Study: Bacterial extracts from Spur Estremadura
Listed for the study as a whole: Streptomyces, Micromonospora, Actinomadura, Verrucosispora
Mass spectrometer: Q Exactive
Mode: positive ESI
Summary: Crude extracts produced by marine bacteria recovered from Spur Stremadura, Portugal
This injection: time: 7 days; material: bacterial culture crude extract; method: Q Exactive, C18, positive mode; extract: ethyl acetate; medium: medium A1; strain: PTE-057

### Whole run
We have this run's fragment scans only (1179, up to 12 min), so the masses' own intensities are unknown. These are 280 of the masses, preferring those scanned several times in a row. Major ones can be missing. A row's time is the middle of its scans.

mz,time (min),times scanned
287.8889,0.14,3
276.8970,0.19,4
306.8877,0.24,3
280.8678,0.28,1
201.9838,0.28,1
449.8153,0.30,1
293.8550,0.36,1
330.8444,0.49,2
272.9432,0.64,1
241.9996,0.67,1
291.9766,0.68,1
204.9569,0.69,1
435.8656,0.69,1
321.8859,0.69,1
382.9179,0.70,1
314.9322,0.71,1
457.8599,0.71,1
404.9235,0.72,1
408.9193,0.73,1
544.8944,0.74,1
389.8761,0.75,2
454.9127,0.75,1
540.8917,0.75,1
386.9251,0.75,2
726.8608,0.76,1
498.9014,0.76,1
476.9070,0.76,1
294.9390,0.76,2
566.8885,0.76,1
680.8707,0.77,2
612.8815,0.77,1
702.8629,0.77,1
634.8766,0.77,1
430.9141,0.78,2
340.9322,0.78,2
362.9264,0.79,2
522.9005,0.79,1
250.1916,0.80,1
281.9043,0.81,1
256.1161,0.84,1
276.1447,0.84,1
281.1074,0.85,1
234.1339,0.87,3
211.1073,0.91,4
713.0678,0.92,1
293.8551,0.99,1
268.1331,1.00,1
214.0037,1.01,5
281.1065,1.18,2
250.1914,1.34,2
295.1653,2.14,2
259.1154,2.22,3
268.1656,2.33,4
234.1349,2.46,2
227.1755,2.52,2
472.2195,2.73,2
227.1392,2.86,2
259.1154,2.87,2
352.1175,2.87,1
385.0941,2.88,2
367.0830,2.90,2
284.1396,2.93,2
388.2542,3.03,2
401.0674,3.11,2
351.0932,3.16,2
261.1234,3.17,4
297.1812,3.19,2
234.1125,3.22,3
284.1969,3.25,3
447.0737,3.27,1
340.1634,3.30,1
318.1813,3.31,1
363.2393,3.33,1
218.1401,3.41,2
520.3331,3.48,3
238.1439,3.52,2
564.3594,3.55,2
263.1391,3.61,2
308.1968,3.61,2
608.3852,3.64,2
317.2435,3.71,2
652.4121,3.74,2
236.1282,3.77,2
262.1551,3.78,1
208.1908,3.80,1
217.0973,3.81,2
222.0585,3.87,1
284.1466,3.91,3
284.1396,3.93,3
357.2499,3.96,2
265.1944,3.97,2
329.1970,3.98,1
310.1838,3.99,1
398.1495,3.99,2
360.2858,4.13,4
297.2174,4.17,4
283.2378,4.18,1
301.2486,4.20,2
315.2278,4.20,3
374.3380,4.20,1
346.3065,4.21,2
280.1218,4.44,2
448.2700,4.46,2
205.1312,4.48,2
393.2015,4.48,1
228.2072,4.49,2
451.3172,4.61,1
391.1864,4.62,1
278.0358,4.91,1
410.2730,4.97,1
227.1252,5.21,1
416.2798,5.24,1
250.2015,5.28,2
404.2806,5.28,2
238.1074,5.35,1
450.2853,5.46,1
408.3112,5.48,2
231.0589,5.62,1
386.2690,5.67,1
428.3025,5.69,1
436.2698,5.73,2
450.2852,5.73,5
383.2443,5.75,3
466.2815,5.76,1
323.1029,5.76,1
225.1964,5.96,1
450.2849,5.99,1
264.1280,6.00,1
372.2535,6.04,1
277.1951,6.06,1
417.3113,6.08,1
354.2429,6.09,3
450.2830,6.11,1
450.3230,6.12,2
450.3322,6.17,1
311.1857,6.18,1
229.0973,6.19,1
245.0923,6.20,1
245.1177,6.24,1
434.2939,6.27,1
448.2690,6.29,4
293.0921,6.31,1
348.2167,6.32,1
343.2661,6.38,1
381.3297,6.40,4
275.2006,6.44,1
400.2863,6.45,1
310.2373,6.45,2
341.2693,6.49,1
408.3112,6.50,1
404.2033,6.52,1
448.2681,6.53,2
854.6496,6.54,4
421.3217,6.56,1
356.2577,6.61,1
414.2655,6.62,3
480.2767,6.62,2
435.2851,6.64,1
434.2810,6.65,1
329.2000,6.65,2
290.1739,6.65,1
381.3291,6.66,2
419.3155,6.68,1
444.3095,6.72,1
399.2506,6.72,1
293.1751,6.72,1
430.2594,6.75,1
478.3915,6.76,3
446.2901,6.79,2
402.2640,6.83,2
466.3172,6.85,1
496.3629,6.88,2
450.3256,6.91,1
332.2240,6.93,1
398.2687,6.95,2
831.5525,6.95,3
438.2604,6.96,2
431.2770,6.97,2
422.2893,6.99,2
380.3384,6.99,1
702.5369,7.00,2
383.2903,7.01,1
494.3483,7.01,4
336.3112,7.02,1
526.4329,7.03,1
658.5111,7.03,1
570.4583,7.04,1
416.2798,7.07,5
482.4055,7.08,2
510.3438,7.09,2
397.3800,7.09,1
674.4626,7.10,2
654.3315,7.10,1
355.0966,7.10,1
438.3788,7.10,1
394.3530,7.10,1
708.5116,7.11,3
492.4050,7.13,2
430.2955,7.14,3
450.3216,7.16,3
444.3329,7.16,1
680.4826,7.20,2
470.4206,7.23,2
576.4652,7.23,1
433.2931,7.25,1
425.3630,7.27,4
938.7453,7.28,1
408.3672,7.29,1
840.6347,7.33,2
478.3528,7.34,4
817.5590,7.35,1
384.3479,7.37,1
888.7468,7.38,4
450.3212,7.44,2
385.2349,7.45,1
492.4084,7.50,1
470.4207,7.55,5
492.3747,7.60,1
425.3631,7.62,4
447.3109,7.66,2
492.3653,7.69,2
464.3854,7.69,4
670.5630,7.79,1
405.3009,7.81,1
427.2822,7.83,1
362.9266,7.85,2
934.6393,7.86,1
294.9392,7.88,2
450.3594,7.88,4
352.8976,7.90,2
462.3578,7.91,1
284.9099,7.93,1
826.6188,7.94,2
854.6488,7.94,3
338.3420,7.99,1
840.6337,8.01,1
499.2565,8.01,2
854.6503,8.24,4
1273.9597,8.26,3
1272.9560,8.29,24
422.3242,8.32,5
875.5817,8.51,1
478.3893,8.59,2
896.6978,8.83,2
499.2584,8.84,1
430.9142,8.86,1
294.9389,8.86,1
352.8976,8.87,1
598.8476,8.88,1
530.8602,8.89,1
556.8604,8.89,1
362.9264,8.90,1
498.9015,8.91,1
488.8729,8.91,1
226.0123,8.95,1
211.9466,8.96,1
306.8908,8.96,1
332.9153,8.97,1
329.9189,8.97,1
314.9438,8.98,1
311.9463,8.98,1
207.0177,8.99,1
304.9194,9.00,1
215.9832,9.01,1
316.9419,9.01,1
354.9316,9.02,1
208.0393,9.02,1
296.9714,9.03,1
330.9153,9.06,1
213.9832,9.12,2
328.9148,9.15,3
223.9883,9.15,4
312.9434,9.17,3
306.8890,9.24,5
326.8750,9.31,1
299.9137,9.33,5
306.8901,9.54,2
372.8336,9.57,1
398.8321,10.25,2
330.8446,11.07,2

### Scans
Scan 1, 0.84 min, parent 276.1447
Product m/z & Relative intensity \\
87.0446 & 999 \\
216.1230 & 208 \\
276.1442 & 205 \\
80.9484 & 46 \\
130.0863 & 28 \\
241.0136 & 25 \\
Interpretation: [M+H]+ of C12H21NO6, probably 2-[bis(2-acetyloxyethyl)amino]ethyl acetate, CC(=O)OCCN(CCOC(C)=O)CCOC(C)=O. (p = 0.76).
Fragment ions:
- 276.1442: C12H22NO6+ precursor
- 216.1230: C10H18NO4+ (*CCN(CCOC(C)=O)CCOC(C)=O)
- 87.0446: C4H7O2+ (*CCOC(C)=O)
Possible structures for C12H21NO6 [M+H]+ (probability):
- 0.76 2-[bis(2-acetyloxyethyl)amino]ethyl acetate, CC(=O)OCCN(CCOC(C)=O)CCOC(C)=O
- 0.24 not listed

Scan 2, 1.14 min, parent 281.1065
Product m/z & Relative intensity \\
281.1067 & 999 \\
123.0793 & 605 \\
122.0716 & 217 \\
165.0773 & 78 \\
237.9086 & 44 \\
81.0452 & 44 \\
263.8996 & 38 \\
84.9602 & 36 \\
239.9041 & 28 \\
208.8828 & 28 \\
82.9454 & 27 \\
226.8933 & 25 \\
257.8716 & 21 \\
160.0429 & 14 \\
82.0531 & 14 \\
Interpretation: [M+H]+ of C12H16N4O2S; best candidate, uncertain: Cc1ncc(Cn2c(C)c(CCO)sc2=O)c(N)n1. (p = 0.64).
Fragment ions:
- 281.1067: C12H17N4O2S+ precursor
- 165.0773: C7H9N4O+ (C5H8OS lost)
- 123.0793: C6H9N3+•
- 122.0716: C6H8N3+ (C6H9NO2S lost)
- 81.0452: C4H5N2+
Possible structures for C12H16N4O2S [M+H]+ (probability):
- 0.64 Cc1ncc(Cn2c(C)c(CCO)sc2=O)c(N)n1
- 0.36 not listed

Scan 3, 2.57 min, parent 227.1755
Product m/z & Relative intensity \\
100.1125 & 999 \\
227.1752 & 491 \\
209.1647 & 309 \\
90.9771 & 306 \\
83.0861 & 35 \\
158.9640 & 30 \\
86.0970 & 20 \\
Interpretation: [M+H]+ of C12H22N2O2; best candidate, uncertain: 1,8-diazacyclotetradecane-2,7-dione, O=C1CCCCC(=O)NCCCCCCN1. (p = 0.65).
Fragment ions:
- 227.1752: C12H23N2O2+ precursor
- 209.1647: C12H21N2O+ (H2O lost)
- 100.1125: C6H14N+ (C6H9NO2 lost)
Possible structures for C12H22N2O2 [M+H]+ (probability):
- 0.65 1,8-diazacyclotetradecane-2,7-dione, O=C1CCCCC(=O)NCCCCCCN1
- 0.35 not listed

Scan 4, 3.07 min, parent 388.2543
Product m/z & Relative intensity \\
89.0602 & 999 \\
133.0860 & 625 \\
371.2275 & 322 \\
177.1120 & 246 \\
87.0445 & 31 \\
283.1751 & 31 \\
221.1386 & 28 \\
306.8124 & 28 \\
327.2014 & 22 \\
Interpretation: C16H34O9, seen as [M+NH4]+; assigned to Octaethylene glycol, OCCOCCOCCOCCOCCOCCOCCOCCO. (p = 0.91).
Fragment ions:
- 371.2275: C16H35O9+ (NH3 lost)
- 177.1120: C8H17O4+ (*CCOCCOCCOCCO)
- 133.0860: C6H13O3+ (*CCOCCOCCO)
- 89.0602: C4H9O2+ (*CCOCCO)
Possible structures for C16H34O9 [M+NH4]+ (probability):
- 0.91 Octaethylene glycol, OCCOCCOCCOCCOCCOCCOCCOCCO
- 0.09 not listed

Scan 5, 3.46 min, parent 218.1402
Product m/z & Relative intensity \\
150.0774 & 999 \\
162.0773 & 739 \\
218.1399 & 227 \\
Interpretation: [M+H]+ of C11H15N5; best candidate, uncertain: 9-methyl-N-(3-methylbut-2-enyl)purin-6-amine, CC(C)=CCNc1ncnc2c1ncn2C. (p = 0.51).
Fragment ions:
- 218.1399: C11H16N5+ precursor
- 162.0773: C7H8N5+ (C4H8 lost)
- 150.0774: C6H8N5+ (C5H8 lost)
Possible structures for C11H15N5 [M+H]+ (probability):
- 0.51 9-methyl-N-(3-methylbut-2-enyl)purin-6-amine, CC(C)=CCNc1ncnc2c1ncn2C
- 0.07 CC(C)=CCNc1ncnc2c1cnn2C
- 0.07 7-methyl-N-(3-methylbut-2-enyl)purin-6-amine, CC(C)=CCNc1ncnc2ncn(C)c12
- 0.35 not listed

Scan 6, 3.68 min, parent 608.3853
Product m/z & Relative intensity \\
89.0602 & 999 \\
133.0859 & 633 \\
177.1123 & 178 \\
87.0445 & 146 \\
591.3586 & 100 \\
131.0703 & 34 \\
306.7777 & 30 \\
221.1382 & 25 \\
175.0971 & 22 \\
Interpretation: Tentative: HO-PEG13-OH (C26H54O14, [M+NH4]+), OCCOCCOCCOCCOCCOCCOCCOCCOCCOCCOCCOCCOCCO, or a close isomer.
Fragment ions:
- 221.1382: C10H21O5+
- 177.1123: C8H17O4+
- 133.0859: C6H13O3+
- 89.0602: C4H9O2+
- 87.0445: C4H7O2+

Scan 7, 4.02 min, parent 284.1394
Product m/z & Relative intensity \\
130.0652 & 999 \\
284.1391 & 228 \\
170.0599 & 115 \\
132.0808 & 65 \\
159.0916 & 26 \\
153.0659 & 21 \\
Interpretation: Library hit: cyclo(L-Trp-L-Pro); C16H17N3O2; [M+H]+; O=C1NC(Cc2c[nH]c3ccccc23)C(=O)N2CCCC12. Regioisomers cannot be ruled out by MS2.
Fragment ions:
- 284.1391: C16H18N3O2+ precursor
- 170.0599: C11H8NO+ (C5H10N2O lost)
- 159.0916: C10H11N2+ tryptophan immonium
- 153.0659: C7H9N2O2+ (*C1NC(=O)C2CCCN2C1=O)
- 132.0808: C9H10N+ (*Cc1c[nH]c2ccccc12)
- 130.0652: C9H8N+ indolylmethyl (quinolinium)

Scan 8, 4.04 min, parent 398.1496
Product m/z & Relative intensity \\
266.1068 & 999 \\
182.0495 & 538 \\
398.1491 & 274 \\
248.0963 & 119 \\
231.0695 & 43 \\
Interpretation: [M+H]+ of C16H23N5O5S, probably 2-Methylthioribosyl-trans-zeatin, CSc1nc(NCC=C(C)CO)c2ncn(C3OC(CO)C(O)C3O)c2n1. (p = 0.71).
Fragment ions:
- 398.1491: C16H24N5O5S+ precursor
- 266.1068: C11H16N5OS+ (*n1cnc2c(NCC=C(C)CO)nc(SC)nc21)
- 182.0495: C6H8N5S+
Possible structures for C16H23N5O5S [M+H]+ (probability):
- 0.71 2-Methylthioribosyl-trans-zeatin, CSc1nc(NCC=C(C)CO)c2ncn(C3OC(CO)C(O)C3O)c2n1
- 0.29 not listed

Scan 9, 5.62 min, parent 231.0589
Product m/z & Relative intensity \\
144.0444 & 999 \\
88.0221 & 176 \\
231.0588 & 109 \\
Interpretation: [M+H]+ of C12H10N2OS; best candidate, uncertain: 3-(4,5-dihydro-1,3-thiazole-2-carbonyl)-1H-indole, O=C(C1=NCCS1)c1c[nH]c2ccccc12. (p = 0.56).
Fragment ions:
- 231.0588: C12H11N2OS+ precursor
- 144.0444: C9H6NO+ (C3H5NS lost)
- 88.0221: C3H6NS+ (C9H5NO lost)
Possible structures for C12H10N2OS [M+H]+ (probability):
- 0.56 3-(4,5-dihydro-1,3-thiazole-2-carbonyl)-1H-indole, O=C(C1=NCCS1)c1c[nH]c2ccccc12
- 0.44 not listed

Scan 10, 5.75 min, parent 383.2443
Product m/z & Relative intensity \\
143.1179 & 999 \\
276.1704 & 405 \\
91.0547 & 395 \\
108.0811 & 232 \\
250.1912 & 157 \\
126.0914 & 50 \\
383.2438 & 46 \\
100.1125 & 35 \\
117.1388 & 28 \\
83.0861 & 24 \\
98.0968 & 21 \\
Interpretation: [M+H]+ of C22H30N4O2, probably 1-benzyl-3-[6-(benzylcarbamoylamino)hexyl]urea, O=C(NCCCCCCNC(=O)NCc1ccccc1)NCc1ccccc1. (p = 0.74).
Fragment ions:
- 383.2438: C22H31N4O2+ precursor
- 276.1704: C15H22N3O2+ (*C(=O)NCCCCCCNC(=O)NCc1ccccc1)
- 250.1912: C14H24N3O+ (*NCCCCCCNC(=O)NCc1ccccc1)
- 143.1179: C7H15N2O+
- 126.0914: C7H12NO+
- 108.0811: C7H10N+ (*NCc1ccccc1)
- 91.0547: C7H7+ benzyl/tropylium
Possible structures for C22H30N4O2 [M+H]+ (probability):
- 0.74 1-benzyl-3-[6-(benzylcarbamoylamino)hexyl]urea, O=C(NCCCCCCNC(=O)NCc1ccccc1)NCc1ccccc1
- 0.26 not listed

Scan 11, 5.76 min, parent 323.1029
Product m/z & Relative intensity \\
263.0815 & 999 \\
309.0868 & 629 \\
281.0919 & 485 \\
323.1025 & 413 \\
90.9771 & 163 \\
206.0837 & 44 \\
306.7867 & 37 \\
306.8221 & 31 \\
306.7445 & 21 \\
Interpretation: [M+H]+ of C18H14N2O4; best candidate, uncertain: COC(=O)c1cc2c([nH]c3ccccc32)c(-c2ccc(CO)o2)n1. (p = 0.63).
Fragment ions:
- 323.1025: C18H15N2O4+ precursor
- 309.0868: C17H13N2O4+ (CH2 lost)
- 281.0919: C16H13N2O3+ (C2H2O lost)
- 263.0815: C16H11N2O2+ (C2H4O2 lost)
Possible structures for C18H14N2O4 [M+H]+ (probability):
- 0.63 COC(=O)c1cc2c([nH]c3ccccc32)c(-c2ccc(CO)o2)n1
- 0.37 not listed

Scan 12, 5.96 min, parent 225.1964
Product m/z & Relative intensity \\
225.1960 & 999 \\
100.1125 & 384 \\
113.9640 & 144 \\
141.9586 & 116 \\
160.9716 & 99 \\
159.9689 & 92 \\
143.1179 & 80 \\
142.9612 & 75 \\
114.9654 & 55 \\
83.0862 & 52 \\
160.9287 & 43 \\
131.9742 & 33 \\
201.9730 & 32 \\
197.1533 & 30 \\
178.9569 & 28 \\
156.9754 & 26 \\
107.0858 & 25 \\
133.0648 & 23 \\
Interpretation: [M+H]+ of C13H24N2O; best candidate, uncertain: Dicyclohexylurea, O=C(NC1CCCCC1)NC1CCCCC1.

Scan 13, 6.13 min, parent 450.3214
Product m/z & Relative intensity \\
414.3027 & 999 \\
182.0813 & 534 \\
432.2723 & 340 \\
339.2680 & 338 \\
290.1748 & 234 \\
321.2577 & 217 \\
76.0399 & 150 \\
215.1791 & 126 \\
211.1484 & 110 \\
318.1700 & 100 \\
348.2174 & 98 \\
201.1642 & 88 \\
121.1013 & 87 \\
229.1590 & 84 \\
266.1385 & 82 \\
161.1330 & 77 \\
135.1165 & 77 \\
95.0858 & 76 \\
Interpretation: Glycoursodeoxycholic acid, CC(CCC(=O)NCC(=O)O)C1CCC2C3C(O)CC4CC(O)CCC4(C)C3CCC12C or a close isomer (C26H43NO5, [M+H]+). (p = 0.93).
Fragment ions:
- 414.3027: C26H40NO3+ (2 H2O lost)
- 348.2174: C20H30NO4+ (C6H14O lost)
- 339.2680: C24H35O+
- 321.2577: C24H33+
- 290.1748: C17H24NO3+ (C9H20O2 lost)
- 266.1385: C14H20NO4+ (C12H24O lost)
- 229.1590: C16H21O+
- 215.1791: C16H23+
- 211.1484: C16H19+
- 201.1642: C15H21+
- 182.0813: C9H12NO3+
- 161.1330: C12H17+
- 135.1165: C10H15+
- 121.1013: C9H13+
- 95.0858: C7H11+
- 76.0399: C2H6NO2+

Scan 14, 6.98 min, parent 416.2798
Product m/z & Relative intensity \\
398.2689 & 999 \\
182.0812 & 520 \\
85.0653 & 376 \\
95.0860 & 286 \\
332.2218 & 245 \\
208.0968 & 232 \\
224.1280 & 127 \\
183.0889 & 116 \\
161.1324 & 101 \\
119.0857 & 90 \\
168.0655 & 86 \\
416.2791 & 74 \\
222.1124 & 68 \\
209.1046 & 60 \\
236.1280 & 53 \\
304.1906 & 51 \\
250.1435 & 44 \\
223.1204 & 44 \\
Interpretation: Level 3: C25H37NO4 | [M+H]+ | Piericidin-A1-CD or isomer | CC=C(C)C(O)C(C)C=C(C)C=CCC(C)=CCc1[nH]c(OC)c(OC)c(=O)c1C.
Fragment ions:
- 416.2791: C25H38NO4+ precursor
- 398.2689: C25H36NO3+ (H2O lost)
- 332.2218: C20H30NO3+ (C5H8O lost)
- 304.1906: C18H26NO3+ (C7H12O lost)
- 250.1435: C14H20NO3+ (C11H18O lost)
- 236.1280: C13H18NO3+ (C12H20O lost)
- 224.1280: C12H18NO3+ (C13H20O lost)
- 222.1124: C12H16NO3+ (C13H22O lost)
- 208.0968: C11H14NO3+
- 182.0812: C9H12NO3+
- 168.0655: C8H10NO3+
- 161.1324: C12H17+
- 119.0857: C9H11+

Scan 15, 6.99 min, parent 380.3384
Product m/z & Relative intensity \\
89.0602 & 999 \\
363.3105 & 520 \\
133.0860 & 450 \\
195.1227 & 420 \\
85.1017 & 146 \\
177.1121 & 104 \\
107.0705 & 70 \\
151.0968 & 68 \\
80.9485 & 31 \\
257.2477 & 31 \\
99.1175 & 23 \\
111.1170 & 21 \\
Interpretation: Likely 3,6,9,12-Tetraoxatetracosan-1-ol, CCCCCCCCCCCCOCCOCCOCCOCCO or a close isomer (C20H42O5, [M+NH4]+). (p = 0.73).
Fragment ions:
- 363.3105: C20H43O5+ (NH3 lost)
- 195.1227: C8H19O5+ (C12H27N lost)
- 151.0968: C6H15O4+
- 107.0705: C4H11O3+
- 85.1017: C6H13+

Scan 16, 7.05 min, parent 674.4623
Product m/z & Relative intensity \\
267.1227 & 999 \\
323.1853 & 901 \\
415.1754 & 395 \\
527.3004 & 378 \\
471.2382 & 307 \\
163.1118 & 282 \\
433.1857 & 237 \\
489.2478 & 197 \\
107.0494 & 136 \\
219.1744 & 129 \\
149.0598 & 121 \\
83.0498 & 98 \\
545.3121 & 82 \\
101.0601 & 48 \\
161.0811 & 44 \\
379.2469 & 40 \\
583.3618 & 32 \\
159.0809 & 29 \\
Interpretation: [M+NH4]+ of C39H60O8, probably CC(C)(C)c1cc(CCC(=O)OCC(CO)(CO)COC(=O)CCc2cc(C(C)(C)C)c(O)c(C(C)(C)C)c2)cc(C(C)(C)C)c1O. (p = 0.77).
Fragment ions:
- 545.3121: C31H45O8+ (C8H19N lost)
- 489.2478: C27H37O8+ (C12H27N lost)
- 433.1857: C23H29O8+
- 379.2469: C22H35O5+
- 323.1853: C18H27O5+
- 267.1227: C14H19O5+
- 219.1744: C15H23O+ (*Cc1cc(C(C)(C)C)c(O)c(C(C)(C)C)c1)
- 163.1118: C11H15O+
- 161.0811: C7H13O4+
- 149.0598: C9H9O2+
- 107.0494: C7H7O+ hydroxybenzyl
- 101.0601: C5H9O2+
- 83.0498: C5H7O+
Possible structures for C39H60O8 [M+NH4]+ (probability):
- 0.77 CC(C)(C)c1cc(CCC(=O)OCC(CO)(CO)COC(=O)CCc2cc(C(C)(C)C)c(O)c(C(C)(C)C)c2)cc(C(C)(C)C)c1O
- 0.23 not listed

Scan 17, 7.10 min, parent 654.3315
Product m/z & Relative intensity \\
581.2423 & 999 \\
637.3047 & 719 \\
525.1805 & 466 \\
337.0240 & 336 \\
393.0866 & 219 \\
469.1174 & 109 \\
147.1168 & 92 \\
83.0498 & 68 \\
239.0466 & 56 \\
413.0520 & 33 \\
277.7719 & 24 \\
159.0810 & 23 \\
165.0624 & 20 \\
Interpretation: [M+NH4]+ of C33H50O8P2; best candidate, uncertain: CC(C)(C)c1ccc(OP2(=O)OCC3(CO2)COP(=O)(Oc2ccc(C(C)(C)C)cc2C(C)(C)C)OC3)c(C(C)(C)C)c1. (p = 0.66).
Fragment ions:
- 637.3047: C33H51O8P2+ (NH3 lost)
- 581.2423: C29H43O8P2+ (C4H11N lost)
- 525.1805: C25H35O8P2+ (C8H19N lost)
- 469.1174: C21H27O8P2+ (C12H27N lost)
- 393.0866: C15H23O8P2+
- 337.0240: C11H15O8P2+
- 239.0466: C11H12O4P+
- 147.1168: C11H15+
- 83.0498: C5H7O+
Possible structures for C33H50O8P2 [M+NH4]+ (probability):
- 0.66 CC(C)(C)c1ccc(OP2(=O)OCC3(CO2)COP(=O)(Oc2ccc(C(C)(C)C)cc2C(C)(C)C)OC3)c(C(C)(C)C)c1
- 0.34 not listed

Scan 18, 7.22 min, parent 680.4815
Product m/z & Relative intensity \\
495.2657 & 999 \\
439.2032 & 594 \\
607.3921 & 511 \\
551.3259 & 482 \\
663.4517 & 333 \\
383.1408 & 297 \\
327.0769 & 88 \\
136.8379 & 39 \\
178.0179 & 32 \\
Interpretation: [M+NH4]+ of C42H63O4P, probably Tris(2,4-di-tert-butylphenyl)phosphate, CC(C)(C)c1ccc(OP(=O)(Oc2ccc(C(C)(C)C)cc2C(C)(C)C)Oc2ccc(C(C)(C)C)cc2C(C)(C)C)c(C(C)(C)C)c1. (p = 0.75).
Fragment ions:
- 663.4517: C42H64O4P+ (NH3 lost)
- 607.3921: C38H56O4P+ (C4H11N lost)
- 495.2657: C30H40O4P+ (C12H27N lost)
- 439.2032: C26H32O4P+
- 383.1408: C22H24O4P+
- 327.0769: C18H16O4P+
Possible structures for C42H63O4P [M+NH4]+ (probability):
- 0.75 Tris(2,4-di-tert-butylphenyl)phosphate, CC(C)(C)c1ccc(OP(=O)(Oc2ccc(C(C)(C)C)cc2C(C)(C)C)Oc2ccc(C(C)(C)C)cc2C(C)(C)C)c(C(C)(C)C)c1
- 0.25 not listed

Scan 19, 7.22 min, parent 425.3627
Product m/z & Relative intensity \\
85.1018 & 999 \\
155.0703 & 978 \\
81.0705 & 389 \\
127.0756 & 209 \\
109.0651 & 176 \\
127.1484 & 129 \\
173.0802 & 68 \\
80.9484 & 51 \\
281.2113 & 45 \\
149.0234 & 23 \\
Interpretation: [M+H]+ of C26H48O4, probably DINCH, CC(C)CCCCCCOC(=O)C1CCCCC1C(=O)OCCCCCCC(C)C. (p = 0.82).
Fragment ions:
- 281.2113: C17H29O3+ (*C(=O)C1CCCCC1C(=O)OCCCCCCC(C)C)
- 173.0802: C8H13O4+
- 155.0703: C8H11O3+
- 127.1484: C9H19+ (*CCCCCCC(C)C)
- 127.0756: C7H11O2+
- 109.0651: C7H9O+
- 85.1018: C6H13+ (*CCCC(C)C)
- 81.0705: C6H9+
Possible structures for C26H48O4 [M+H]+ (probability):
- 0.82 DINCH, CC(C)CCCCCCOC(=O)C1CCCCC1C(=O)OCCCCCCC(C)C
- 0.04 dinonyl cyclohexane-1,2-dicarboxylate, CCCCCCCCCOC(=O)C1CCCCC1C(=O)OCCCCCCCCC
- 0.14 not listed

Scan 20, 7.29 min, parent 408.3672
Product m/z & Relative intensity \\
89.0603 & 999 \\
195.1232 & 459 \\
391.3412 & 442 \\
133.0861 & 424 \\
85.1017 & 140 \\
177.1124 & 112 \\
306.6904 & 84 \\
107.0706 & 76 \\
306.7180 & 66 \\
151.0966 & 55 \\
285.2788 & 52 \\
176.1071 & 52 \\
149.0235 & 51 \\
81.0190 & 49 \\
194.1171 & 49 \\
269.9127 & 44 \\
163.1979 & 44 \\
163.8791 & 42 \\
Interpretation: [M+NH4]+ of C22H46O5; a weak lead is 2-[2-[2-(2-tetradecoxyethoxy)ethoxy]ethoxy]ethanol, CCCCCCCCCCCCCCOCCOCCOCCOCCO or something close to it. (p = 0.66).
Fragment ions:
- 391.3412: C22H47O5+ (NH3 lost)
- 195.1232: C8H19O5+
- 151.0966: C6H15O4+
- 107.0706: C4H11O3+
- 85.1017: C6H13+

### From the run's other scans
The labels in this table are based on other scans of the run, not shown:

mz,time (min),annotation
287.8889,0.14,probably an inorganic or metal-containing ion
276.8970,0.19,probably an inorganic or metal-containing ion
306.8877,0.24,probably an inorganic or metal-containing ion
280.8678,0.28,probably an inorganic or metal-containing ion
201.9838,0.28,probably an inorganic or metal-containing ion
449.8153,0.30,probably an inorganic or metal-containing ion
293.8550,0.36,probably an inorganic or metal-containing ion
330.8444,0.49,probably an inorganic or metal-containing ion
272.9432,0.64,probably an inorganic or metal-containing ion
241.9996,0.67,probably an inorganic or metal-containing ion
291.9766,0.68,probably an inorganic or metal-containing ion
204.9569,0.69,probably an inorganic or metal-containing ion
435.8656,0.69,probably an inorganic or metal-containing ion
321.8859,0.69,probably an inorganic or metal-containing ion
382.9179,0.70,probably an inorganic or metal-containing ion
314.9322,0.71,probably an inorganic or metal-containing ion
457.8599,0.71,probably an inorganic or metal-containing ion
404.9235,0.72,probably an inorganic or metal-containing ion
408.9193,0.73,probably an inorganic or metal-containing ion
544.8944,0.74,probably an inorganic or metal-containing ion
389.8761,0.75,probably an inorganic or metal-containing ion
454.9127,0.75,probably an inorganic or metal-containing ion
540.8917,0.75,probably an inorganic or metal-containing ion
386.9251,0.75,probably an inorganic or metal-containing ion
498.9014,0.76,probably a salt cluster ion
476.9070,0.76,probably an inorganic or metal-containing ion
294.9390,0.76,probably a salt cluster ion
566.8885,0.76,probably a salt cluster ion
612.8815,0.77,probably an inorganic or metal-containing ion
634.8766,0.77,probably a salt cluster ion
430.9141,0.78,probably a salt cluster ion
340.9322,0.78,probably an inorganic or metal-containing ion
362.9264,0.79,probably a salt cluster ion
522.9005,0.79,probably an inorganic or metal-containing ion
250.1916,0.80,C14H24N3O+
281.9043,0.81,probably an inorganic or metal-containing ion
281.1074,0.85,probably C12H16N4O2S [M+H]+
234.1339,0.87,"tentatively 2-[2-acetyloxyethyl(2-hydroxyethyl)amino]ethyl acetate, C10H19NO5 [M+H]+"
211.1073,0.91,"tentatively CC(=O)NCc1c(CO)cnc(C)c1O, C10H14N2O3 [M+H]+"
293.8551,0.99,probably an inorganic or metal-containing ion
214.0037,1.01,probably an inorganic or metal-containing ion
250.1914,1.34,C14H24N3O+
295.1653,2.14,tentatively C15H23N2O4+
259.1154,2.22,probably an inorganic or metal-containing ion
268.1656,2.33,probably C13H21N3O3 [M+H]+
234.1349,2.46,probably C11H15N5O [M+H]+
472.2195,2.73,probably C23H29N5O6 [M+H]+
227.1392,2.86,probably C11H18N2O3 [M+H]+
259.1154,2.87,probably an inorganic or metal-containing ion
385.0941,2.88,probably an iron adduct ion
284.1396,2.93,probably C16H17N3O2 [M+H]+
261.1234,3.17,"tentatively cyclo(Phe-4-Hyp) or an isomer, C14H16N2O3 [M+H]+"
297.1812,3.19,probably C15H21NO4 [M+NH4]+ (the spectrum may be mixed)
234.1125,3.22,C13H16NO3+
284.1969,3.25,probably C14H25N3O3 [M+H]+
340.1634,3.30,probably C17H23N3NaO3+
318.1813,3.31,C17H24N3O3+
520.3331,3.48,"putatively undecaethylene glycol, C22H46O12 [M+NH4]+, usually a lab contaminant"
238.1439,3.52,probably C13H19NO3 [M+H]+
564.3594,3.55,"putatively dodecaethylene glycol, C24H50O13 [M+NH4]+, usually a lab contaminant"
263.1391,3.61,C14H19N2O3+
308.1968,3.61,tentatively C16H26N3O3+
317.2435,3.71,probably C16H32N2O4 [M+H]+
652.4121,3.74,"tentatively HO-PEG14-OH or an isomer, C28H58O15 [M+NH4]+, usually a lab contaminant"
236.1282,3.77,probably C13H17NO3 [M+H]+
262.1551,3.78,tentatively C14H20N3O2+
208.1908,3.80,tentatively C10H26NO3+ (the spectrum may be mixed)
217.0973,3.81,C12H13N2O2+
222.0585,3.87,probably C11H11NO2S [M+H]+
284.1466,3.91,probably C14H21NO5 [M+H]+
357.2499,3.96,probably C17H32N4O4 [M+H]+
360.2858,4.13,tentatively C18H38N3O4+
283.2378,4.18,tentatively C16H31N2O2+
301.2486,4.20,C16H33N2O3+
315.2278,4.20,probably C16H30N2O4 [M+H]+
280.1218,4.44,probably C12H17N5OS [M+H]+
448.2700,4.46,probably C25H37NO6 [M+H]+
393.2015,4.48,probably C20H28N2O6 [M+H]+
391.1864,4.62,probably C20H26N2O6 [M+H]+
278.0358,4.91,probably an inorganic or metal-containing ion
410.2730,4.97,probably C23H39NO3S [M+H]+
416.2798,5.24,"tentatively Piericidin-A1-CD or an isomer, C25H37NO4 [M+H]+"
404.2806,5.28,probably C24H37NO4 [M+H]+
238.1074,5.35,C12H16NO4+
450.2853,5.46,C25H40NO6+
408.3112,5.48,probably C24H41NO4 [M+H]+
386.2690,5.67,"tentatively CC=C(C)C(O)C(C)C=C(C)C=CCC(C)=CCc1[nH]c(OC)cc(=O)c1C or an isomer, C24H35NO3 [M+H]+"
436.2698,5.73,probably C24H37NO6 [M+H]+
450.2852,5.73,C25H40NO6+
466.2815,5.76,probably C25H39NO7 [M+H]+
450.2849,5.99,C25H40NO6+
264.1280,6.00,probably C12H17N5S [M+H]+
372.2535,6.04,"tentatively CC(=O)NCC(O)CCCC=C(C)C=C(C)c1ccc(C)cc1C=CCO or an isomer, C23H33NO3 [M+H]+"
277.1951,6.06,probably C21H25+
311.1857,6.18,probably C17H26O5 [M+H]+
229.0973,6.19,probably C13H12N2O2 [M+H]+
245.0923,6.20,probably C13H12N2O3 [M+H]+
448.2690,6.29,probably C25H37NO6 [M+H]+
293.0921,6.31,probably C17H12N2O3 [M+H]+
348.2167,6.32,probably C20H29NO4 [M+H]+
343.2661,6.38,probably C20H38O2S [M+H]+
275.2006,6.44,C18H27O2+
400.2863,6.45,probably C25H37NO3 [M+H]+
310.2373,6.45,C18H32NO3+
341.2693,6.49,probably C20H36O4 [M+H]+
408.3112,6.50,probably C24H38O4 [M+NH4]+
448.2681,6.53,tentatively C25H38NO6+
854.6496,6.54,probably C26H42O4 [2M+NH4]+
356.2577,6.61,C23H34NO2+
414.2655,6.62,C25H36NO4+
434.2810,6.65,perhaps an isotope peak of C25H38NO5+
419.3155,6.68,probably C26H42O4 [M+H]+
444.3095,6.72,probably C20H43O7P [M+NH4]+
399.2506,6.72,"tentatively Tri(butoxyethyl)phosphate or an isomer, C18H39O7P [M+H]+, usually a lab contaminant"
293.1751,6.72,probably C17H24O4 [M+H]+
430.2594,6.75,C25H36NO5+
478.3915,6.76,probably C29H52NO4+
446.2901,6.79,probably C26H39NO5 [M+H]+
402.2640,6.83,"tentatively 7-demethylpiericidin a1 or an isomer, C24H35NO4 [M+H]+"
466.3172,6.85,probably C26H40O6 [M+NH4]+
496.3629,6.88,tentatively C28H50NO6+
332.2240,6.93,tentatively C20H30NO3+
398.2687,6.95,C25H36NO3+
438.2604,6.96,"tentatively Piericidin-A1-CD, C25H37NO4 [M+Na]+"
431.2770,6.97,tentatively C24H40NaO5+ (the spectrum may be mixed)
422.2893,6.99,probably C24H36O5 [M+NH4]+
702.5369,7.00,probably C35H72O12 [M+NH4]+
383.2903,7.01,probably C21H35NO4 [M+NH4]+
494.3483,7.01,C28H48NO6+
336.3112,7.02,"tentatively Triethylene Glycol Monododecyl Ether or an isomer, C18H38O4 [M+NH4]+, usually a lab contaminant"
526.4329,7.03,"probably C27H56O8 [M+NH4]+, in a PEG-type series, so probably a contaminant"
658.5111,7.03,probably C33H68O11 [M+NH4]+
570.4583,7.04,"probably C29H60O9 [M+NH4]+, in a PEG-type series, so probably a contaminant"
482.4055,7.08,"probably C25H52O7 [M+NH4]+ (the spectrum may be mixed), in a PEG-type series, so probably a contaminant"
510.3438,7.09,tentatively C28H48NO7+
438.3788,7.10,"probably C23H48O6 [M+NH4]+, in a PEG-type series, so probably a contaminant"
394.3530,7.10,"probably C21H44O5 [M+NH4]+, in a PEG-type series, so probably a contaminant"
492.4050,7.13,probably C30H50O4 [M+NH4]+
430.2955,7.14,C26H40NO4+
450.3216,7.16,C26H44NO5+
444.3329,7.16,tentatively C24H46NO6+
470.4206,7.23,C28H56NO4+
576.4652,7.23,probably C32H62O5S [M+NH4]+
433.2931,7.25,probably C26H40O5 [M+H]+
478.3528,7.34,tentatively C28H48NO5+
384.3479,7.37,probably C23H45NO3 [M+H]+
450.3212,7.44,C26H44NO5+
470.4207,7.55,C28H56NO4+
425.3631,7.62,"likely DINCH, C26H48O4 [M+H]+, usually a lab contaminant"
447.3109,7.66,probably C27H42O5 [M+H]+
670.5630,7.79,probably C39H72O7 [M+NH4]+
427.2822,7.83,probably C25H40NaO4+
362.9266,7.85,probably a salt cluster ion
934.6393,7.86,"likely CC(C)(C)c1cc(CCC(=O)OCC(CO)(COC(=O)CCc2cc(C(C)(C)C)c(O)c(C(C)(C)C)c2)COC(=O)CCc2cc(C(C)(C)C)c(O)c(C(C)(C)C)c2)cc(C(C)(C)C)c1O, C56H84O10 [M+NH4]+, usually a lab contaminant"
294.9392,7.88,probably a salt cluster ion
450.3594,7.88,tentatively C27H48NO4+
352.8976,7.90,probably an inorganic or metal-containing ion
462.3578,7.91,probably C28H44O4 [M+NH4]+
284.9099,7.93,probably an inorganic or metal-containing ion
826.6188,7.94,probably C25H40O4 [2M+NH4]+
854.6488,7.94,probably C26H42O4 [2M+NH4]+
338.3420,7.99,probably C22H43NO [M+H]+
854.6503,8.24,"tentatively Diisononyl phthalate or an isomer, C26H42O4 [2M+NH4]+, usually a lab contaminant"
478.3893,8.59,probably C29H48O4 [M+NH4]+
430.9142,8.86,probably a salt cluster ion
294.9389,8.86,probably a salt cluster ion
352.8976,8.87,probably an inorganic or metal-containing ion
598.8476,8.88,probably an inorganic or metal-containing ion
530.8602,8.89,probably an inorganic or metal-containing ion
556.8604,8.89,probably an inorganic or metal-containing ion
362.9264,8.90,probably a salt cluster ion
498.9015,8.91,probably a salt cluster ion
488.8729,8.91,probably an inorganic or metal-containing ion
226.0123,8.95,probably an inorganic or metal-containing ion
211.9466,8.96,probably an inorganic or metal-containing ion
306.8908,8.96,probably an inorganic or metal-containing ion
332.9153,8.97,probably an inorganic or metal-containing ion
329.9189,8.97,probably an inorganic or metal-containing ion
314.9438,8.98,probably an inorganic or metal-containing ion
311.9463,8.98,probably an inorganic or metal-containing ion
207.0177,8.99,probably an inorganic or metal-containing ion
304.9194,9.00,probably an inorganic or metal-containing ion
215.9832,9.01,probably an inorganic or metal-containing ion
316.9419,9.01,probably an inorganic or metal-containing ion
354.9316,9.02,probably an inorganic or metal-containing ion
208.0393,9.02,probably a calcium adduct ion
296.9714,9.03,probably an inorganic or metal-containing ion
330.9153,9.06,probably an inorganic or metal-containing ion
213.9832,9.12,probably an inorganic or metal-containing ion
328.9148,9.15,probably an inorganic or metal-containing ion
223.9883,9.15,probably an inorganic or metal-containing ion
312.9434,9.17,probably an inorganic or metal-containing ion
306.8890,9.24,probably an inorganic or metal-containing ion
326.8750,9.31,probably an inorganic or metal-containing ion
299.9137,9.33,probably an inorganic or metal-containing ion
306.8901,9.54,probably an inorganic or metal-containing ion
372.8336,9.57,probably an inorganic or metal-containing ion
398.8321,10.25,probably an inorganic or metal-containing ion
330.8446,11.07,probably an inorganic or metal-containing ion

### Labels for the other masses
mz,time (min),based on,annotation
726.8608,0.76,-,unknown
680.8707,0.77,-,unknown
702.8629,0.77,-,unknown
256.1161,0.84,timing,probably [M+Na]+ of the molecule that gives 234.1339 (C10H19NO5)
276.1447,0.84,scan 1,"likely 2-[bis(2-acetyloxyethyl)amino]ethyl acetate, C12H21NO6 [M+H]+, usually a lab contaminant"
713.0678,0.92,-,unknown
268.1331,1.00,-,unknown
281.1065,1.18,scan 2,"tentatively Cc1ncc(Cn2c(C)c(CCO)sc2=O)c(N)n1, C12H16N4O2S [M+H]+"
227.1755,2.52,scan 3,"tentatively 1,8-diazacyclotetradecane-2,7-dione, C12H22N2O2 [M+H]+, usually a lab contaminant"
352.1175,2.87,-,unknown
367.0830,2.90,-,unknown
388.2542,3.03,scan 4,"Octaethylene glycol, C16H34O9 [M+NH4]+, usually a lab contaminant"
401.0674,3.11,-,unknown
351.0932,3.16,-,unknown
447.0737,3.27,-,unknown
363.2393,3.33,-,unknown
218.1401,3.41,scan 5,"tentatively 9-methyl-N-(3-methylbut-2-enyl)purin-6-amine, C11H15N5 [M+H]+"
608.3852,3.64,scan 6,"tentatively HO-PEG13-OH or an isomer, C26H54O14 [M+NH4]+, usually a lab contaminant"
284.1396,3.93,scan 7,"putatively cyclo(L-Trp-L-Pro), C16H17N3O2 [M+H]+"
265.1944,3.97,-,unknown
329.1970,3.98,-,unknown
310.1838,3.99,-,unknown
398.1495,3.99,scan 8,"likely 2-Methylthioribosyl-trans-zeatin, C16H23N5O5S [M+H]+"
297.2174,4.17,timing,probably [M+H-H2O]+ of the molecule that gives 315.2278 (C16H30N2O4)
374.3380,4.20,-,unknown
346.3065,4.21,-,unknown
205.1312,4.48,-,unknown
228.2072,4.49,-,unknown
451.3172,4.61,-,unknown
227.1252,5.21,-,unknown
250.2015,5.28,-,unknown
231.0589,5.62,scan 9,"tentatively 3-(4,5-dihydro-1,3-thiazole-2-carbonyl)-1H-indole, C12H10N2OS [M+H]+"
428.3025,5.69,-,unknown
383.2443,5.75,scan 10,"likely 1-benzyl-3-[6-(benzylcarbamoylamino)hexyl]urea, C22H30N4O2 [M+H]+, usually a lab contaminant"
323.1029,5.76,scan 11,"tentatively COC(=O)c1cc2c([nH]c3ccccc32)c(-c2ccc(CO)o2)n1, C18H14N2O4 [M+H]+"
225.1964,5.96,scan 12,"tentatively Dicyclohexylurea, C13H24N2O [M+H]+, usually a lab contaminant"
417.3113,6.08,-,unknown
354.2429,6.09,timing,probably [M+H-H2O]+ of the molecule that gives 372.2535 (tentatively CC(=O)NCC(O)CCCC=C(C)C=C(C)c1ccc(C)cc1C=CCO or an isomer)
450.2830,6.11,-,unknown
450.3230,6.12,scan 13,"Glycoursodeoxycholic acid or an isomer, C26H43NO5 [M+H]+"
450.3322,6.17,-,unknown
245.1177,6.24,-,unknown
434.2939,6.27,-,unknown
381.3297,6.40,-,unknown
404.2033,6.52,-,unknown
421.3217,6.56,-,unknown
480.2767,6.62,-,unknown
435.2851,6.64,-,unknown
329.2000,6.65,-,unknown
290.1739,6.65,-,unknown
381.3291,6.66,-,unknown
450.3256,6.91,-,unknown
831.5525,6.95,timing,probably [2M+H]+ of the molecule that gives 438.2604 (tentatively Piericidin-A1-CD)
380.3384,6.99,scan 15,"likely 3,6,9,12-Tetraoxatetracosan-1-ol or an isomer, C20H42O5 [M+NH4]+, usually a lab contaminant"
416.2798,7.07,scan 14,"tentatively Piericidin-A1-CD or an isomer, C25H37NO4 [M+H]+"
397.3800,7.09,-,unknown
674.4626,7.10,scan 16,"likely CC(C)(C)c1cc(CCC(=O)OCC(CO)(CO)COC(=O)CCc2cc(C(C)(C)C)c(O)c(C(C)(C)C)c2)cc(C(C)(C)C)c1O, C39H60O8 [M+NH4]+, usually a lab contaminant"
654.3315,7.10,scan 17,"tentatively CC(C)(C)c1ccc(OP2(=O)OCC3(CO2)COP(=O)(Oc2ccc(C(C)(C)C)cc2C(C)(C)C)OC3)c(C(C)(C)C)c1, C33H50O8P2 [M+NH4]+, usually a lab contaminant"
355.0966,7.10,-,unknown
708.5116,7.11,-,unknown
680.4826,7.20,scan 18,"likely Tris(2,4-di-tert-butylphenyl)phosphate, C42H63O4P [M+NH4]+, usually a lab contaminant"
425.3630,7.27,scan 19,"likely DINCH, C26H48O4 [M+H]+, usually a lab contaminant"
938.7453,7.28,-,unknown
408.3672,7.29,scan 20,"tentatively 2-[2-[2-(2-tetradecoxyethoxy)ethoxy]ethoxy]ethanol or an isomer, C22H46O5 [M+NH4]+, usually a lab contaminant"
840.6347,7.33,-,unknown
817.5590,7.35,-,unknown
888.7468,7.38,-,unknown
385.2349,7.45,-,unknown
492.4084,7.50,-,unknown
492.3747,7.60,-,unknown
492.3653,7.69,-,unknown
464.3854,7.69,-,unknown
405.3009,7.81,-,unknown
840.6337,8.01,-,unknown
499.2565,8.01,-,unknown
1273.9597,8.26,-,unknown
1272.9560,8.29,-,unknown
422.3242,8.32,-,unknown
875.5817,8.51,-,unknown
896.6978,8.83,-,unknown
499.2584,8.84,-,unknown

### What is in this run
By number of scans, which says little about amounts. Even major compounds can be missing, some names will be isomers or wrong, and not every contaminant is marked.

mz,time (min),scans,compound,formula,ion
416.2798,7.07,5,tentatively Piericidin-A1-CD or an isomer,C25H37NO4,[M+H]+
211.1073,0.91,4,tentatively CC(=O)NCc1c(CO)cnc(C)c1O,C10H14N2O3,[M+H]+
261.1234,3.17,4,tentatively cyclo(Phe-4-Hyp) or an isomer,C14H16N2O3,[M+H]+
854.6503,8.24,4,"tentatively Diisononyl phthalate or an isomer, usually a lab contaminant",C26H42O4,[2M+NH4]+
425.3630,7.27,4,"likely DINCH, usually a lab contaminant",C26H48O4,[M+H]+
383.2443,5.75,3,"likely 1-benzyl-3-[6-(benzylcarbamoylamino)hexyl]urea, usually a lab contaminant",C22H30N4O2,[M+H]+
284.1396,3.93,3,putatively cyclo(L-Trp-L-Pro),C16H17N3O2,[M+H]+
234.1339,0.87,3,tentatively 2-[2-acetyloxyethyl(2-hydroxyethyl)amino]ethyl acetate,C10H19NO5,[M+H]+
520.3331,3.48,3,"putatively undecaethylene glycol, usually a lab contaminant",C22H46O12,[M+NH4]+
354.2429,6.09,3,tentatively CC(=O)NCC(O)CCCC=C(C)C=C(C)c1ccc(C)cc1C=CCO or an isomer,C23H33NO3,probably [M+H-H2O]+
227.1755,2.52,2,"tentatively 1,8-diazacyclotetradecane-2,7-dione, usually a lab contaminant",C12H22N2O2,[M+H]+
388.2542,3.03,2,"Octaethylene glycol, usually a lab contaminant",C16H34O9,[M+NH4]+
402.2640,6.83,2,tentatively 7-demethylpiericidin a1 or an isomer,C24H35NO4,[M+H]+
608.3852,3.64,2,"tentatively HO-PEG13-OH or an isomer, usually a lab contaminant",C26H54O14,[M+NH4]+
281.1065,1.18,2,tentatively Cc1ncc(Cn2c(C)c(CCO)sc2=O)c(N)n1,C12H16N4O2S,[M+H]+
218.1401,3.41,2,tentatively 9-methyl-N-(3-methylbut-2-enyl)purin-6-amine,C11H15N5,[M+H]+
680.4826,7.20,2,"likely Tris(2,4-di-tert-butylphenyl)phosphate, usually a lab contaminant",C42H63O4P,[M+NH4]+
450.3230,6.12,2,Glycoursodeoxycholic acid or an isomer,C26H43NO5,[M+H]+
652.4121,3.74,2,"tentatively HO-PEG14-OH or an isomer, usually a lab contaminant",C28H58O15,[M+NH4]+
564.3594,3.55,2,"putatively dodecaethylene glycol, usually a lab contaminant",C24H50O13,[M+NH4]+
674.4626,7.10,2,"likely CC(C)(C)c1cc(CCC(=O)OCC(CO)(CO)COC(=O)CCc2cc(C(C)(C)C)c(O)c(C(C)(C)C)c2)cc(C(C)(C)C)c1O, usually a lab contaminant",C39H60O8,[M+NH4]+
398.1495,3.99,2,likely 2-Methylthioribosyl-trans-zeatin,C16H23N5O5S,[M+H]+
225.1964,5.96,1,"tentatively Dicyclohexylurea, usually a lab contaminant",C13H24N2O,[M+H]+
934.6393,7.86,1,"likely CC(C)(C)c1cc(CCC(=O)OCC(CO)(COC(=O)CCc2cc(C(C)(C)C)c(O)c(C(C)(C)C)c2)COC(=O)CCc2cc(C(C)(C)C)c(O)c(C(C)(C)C)c2)cc(C(C)(C)C)c1O, usually a lab contaminant",C56H84O10,[M+NH4]+
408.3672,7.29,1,"tentatively 2-[2-[2-(2-tetradecoxyethoxy)ethoxy]ethoxy]ethanol or an isomer, usually a lab contaminant",C22H46O5,[M+NH4]+
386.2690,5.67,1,tentatively CC=C(C)C(O)C(C)C=C(C)C=CCC(C)=CCc1[nH]c(OC)cc(=O)c1C or an isomer,C24H35NO3,[M+H]+
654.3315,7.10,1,"tentatively CC(C)(C)c1ccc(OP2(=O)OCC3(CO2)COP(=O)(Oc2ccc(C(C)(C)C)cc2C(C)(C)C)OC3)c(C(C)(C)C)c1, usually a lab contaminant",C33H50O8P2,[M+NH4]+
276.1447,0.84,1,"likely 2-[bis(2-acetyloxyethyl)amino]ethyl acetate, usually a lab contaminant",C12H21NO6,[M+H]+
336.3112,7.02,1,"tentatively Triethylene Glycol Monododecyl Ether or an isomer, usually a lab contaminant",C18H38O4,[M+NH4]+
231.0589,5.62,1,"tentatively 3-(4,5-dihydro-1,3-thiazole-2-carbonyl)-1H-indole",C12H10N2OS,[M+H]+
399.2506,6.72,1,"tentatively Tri(butoxyethyl)phosphate or an isomer, usually a lab contaminant",C18H39O7P,[M+H]+
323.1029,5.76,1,tentatively COC(=O)c1cc2c([nH]c3ccccc32)c(-c2ccc(CO)o2)n1,C18H14N2O4,[M+H]+
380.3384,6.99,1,"likely 3,6,9,12-Tetraoxatetracosan-1-ol or an isomer, usually a lab contaminant",C20H42O5,[M+NH4]+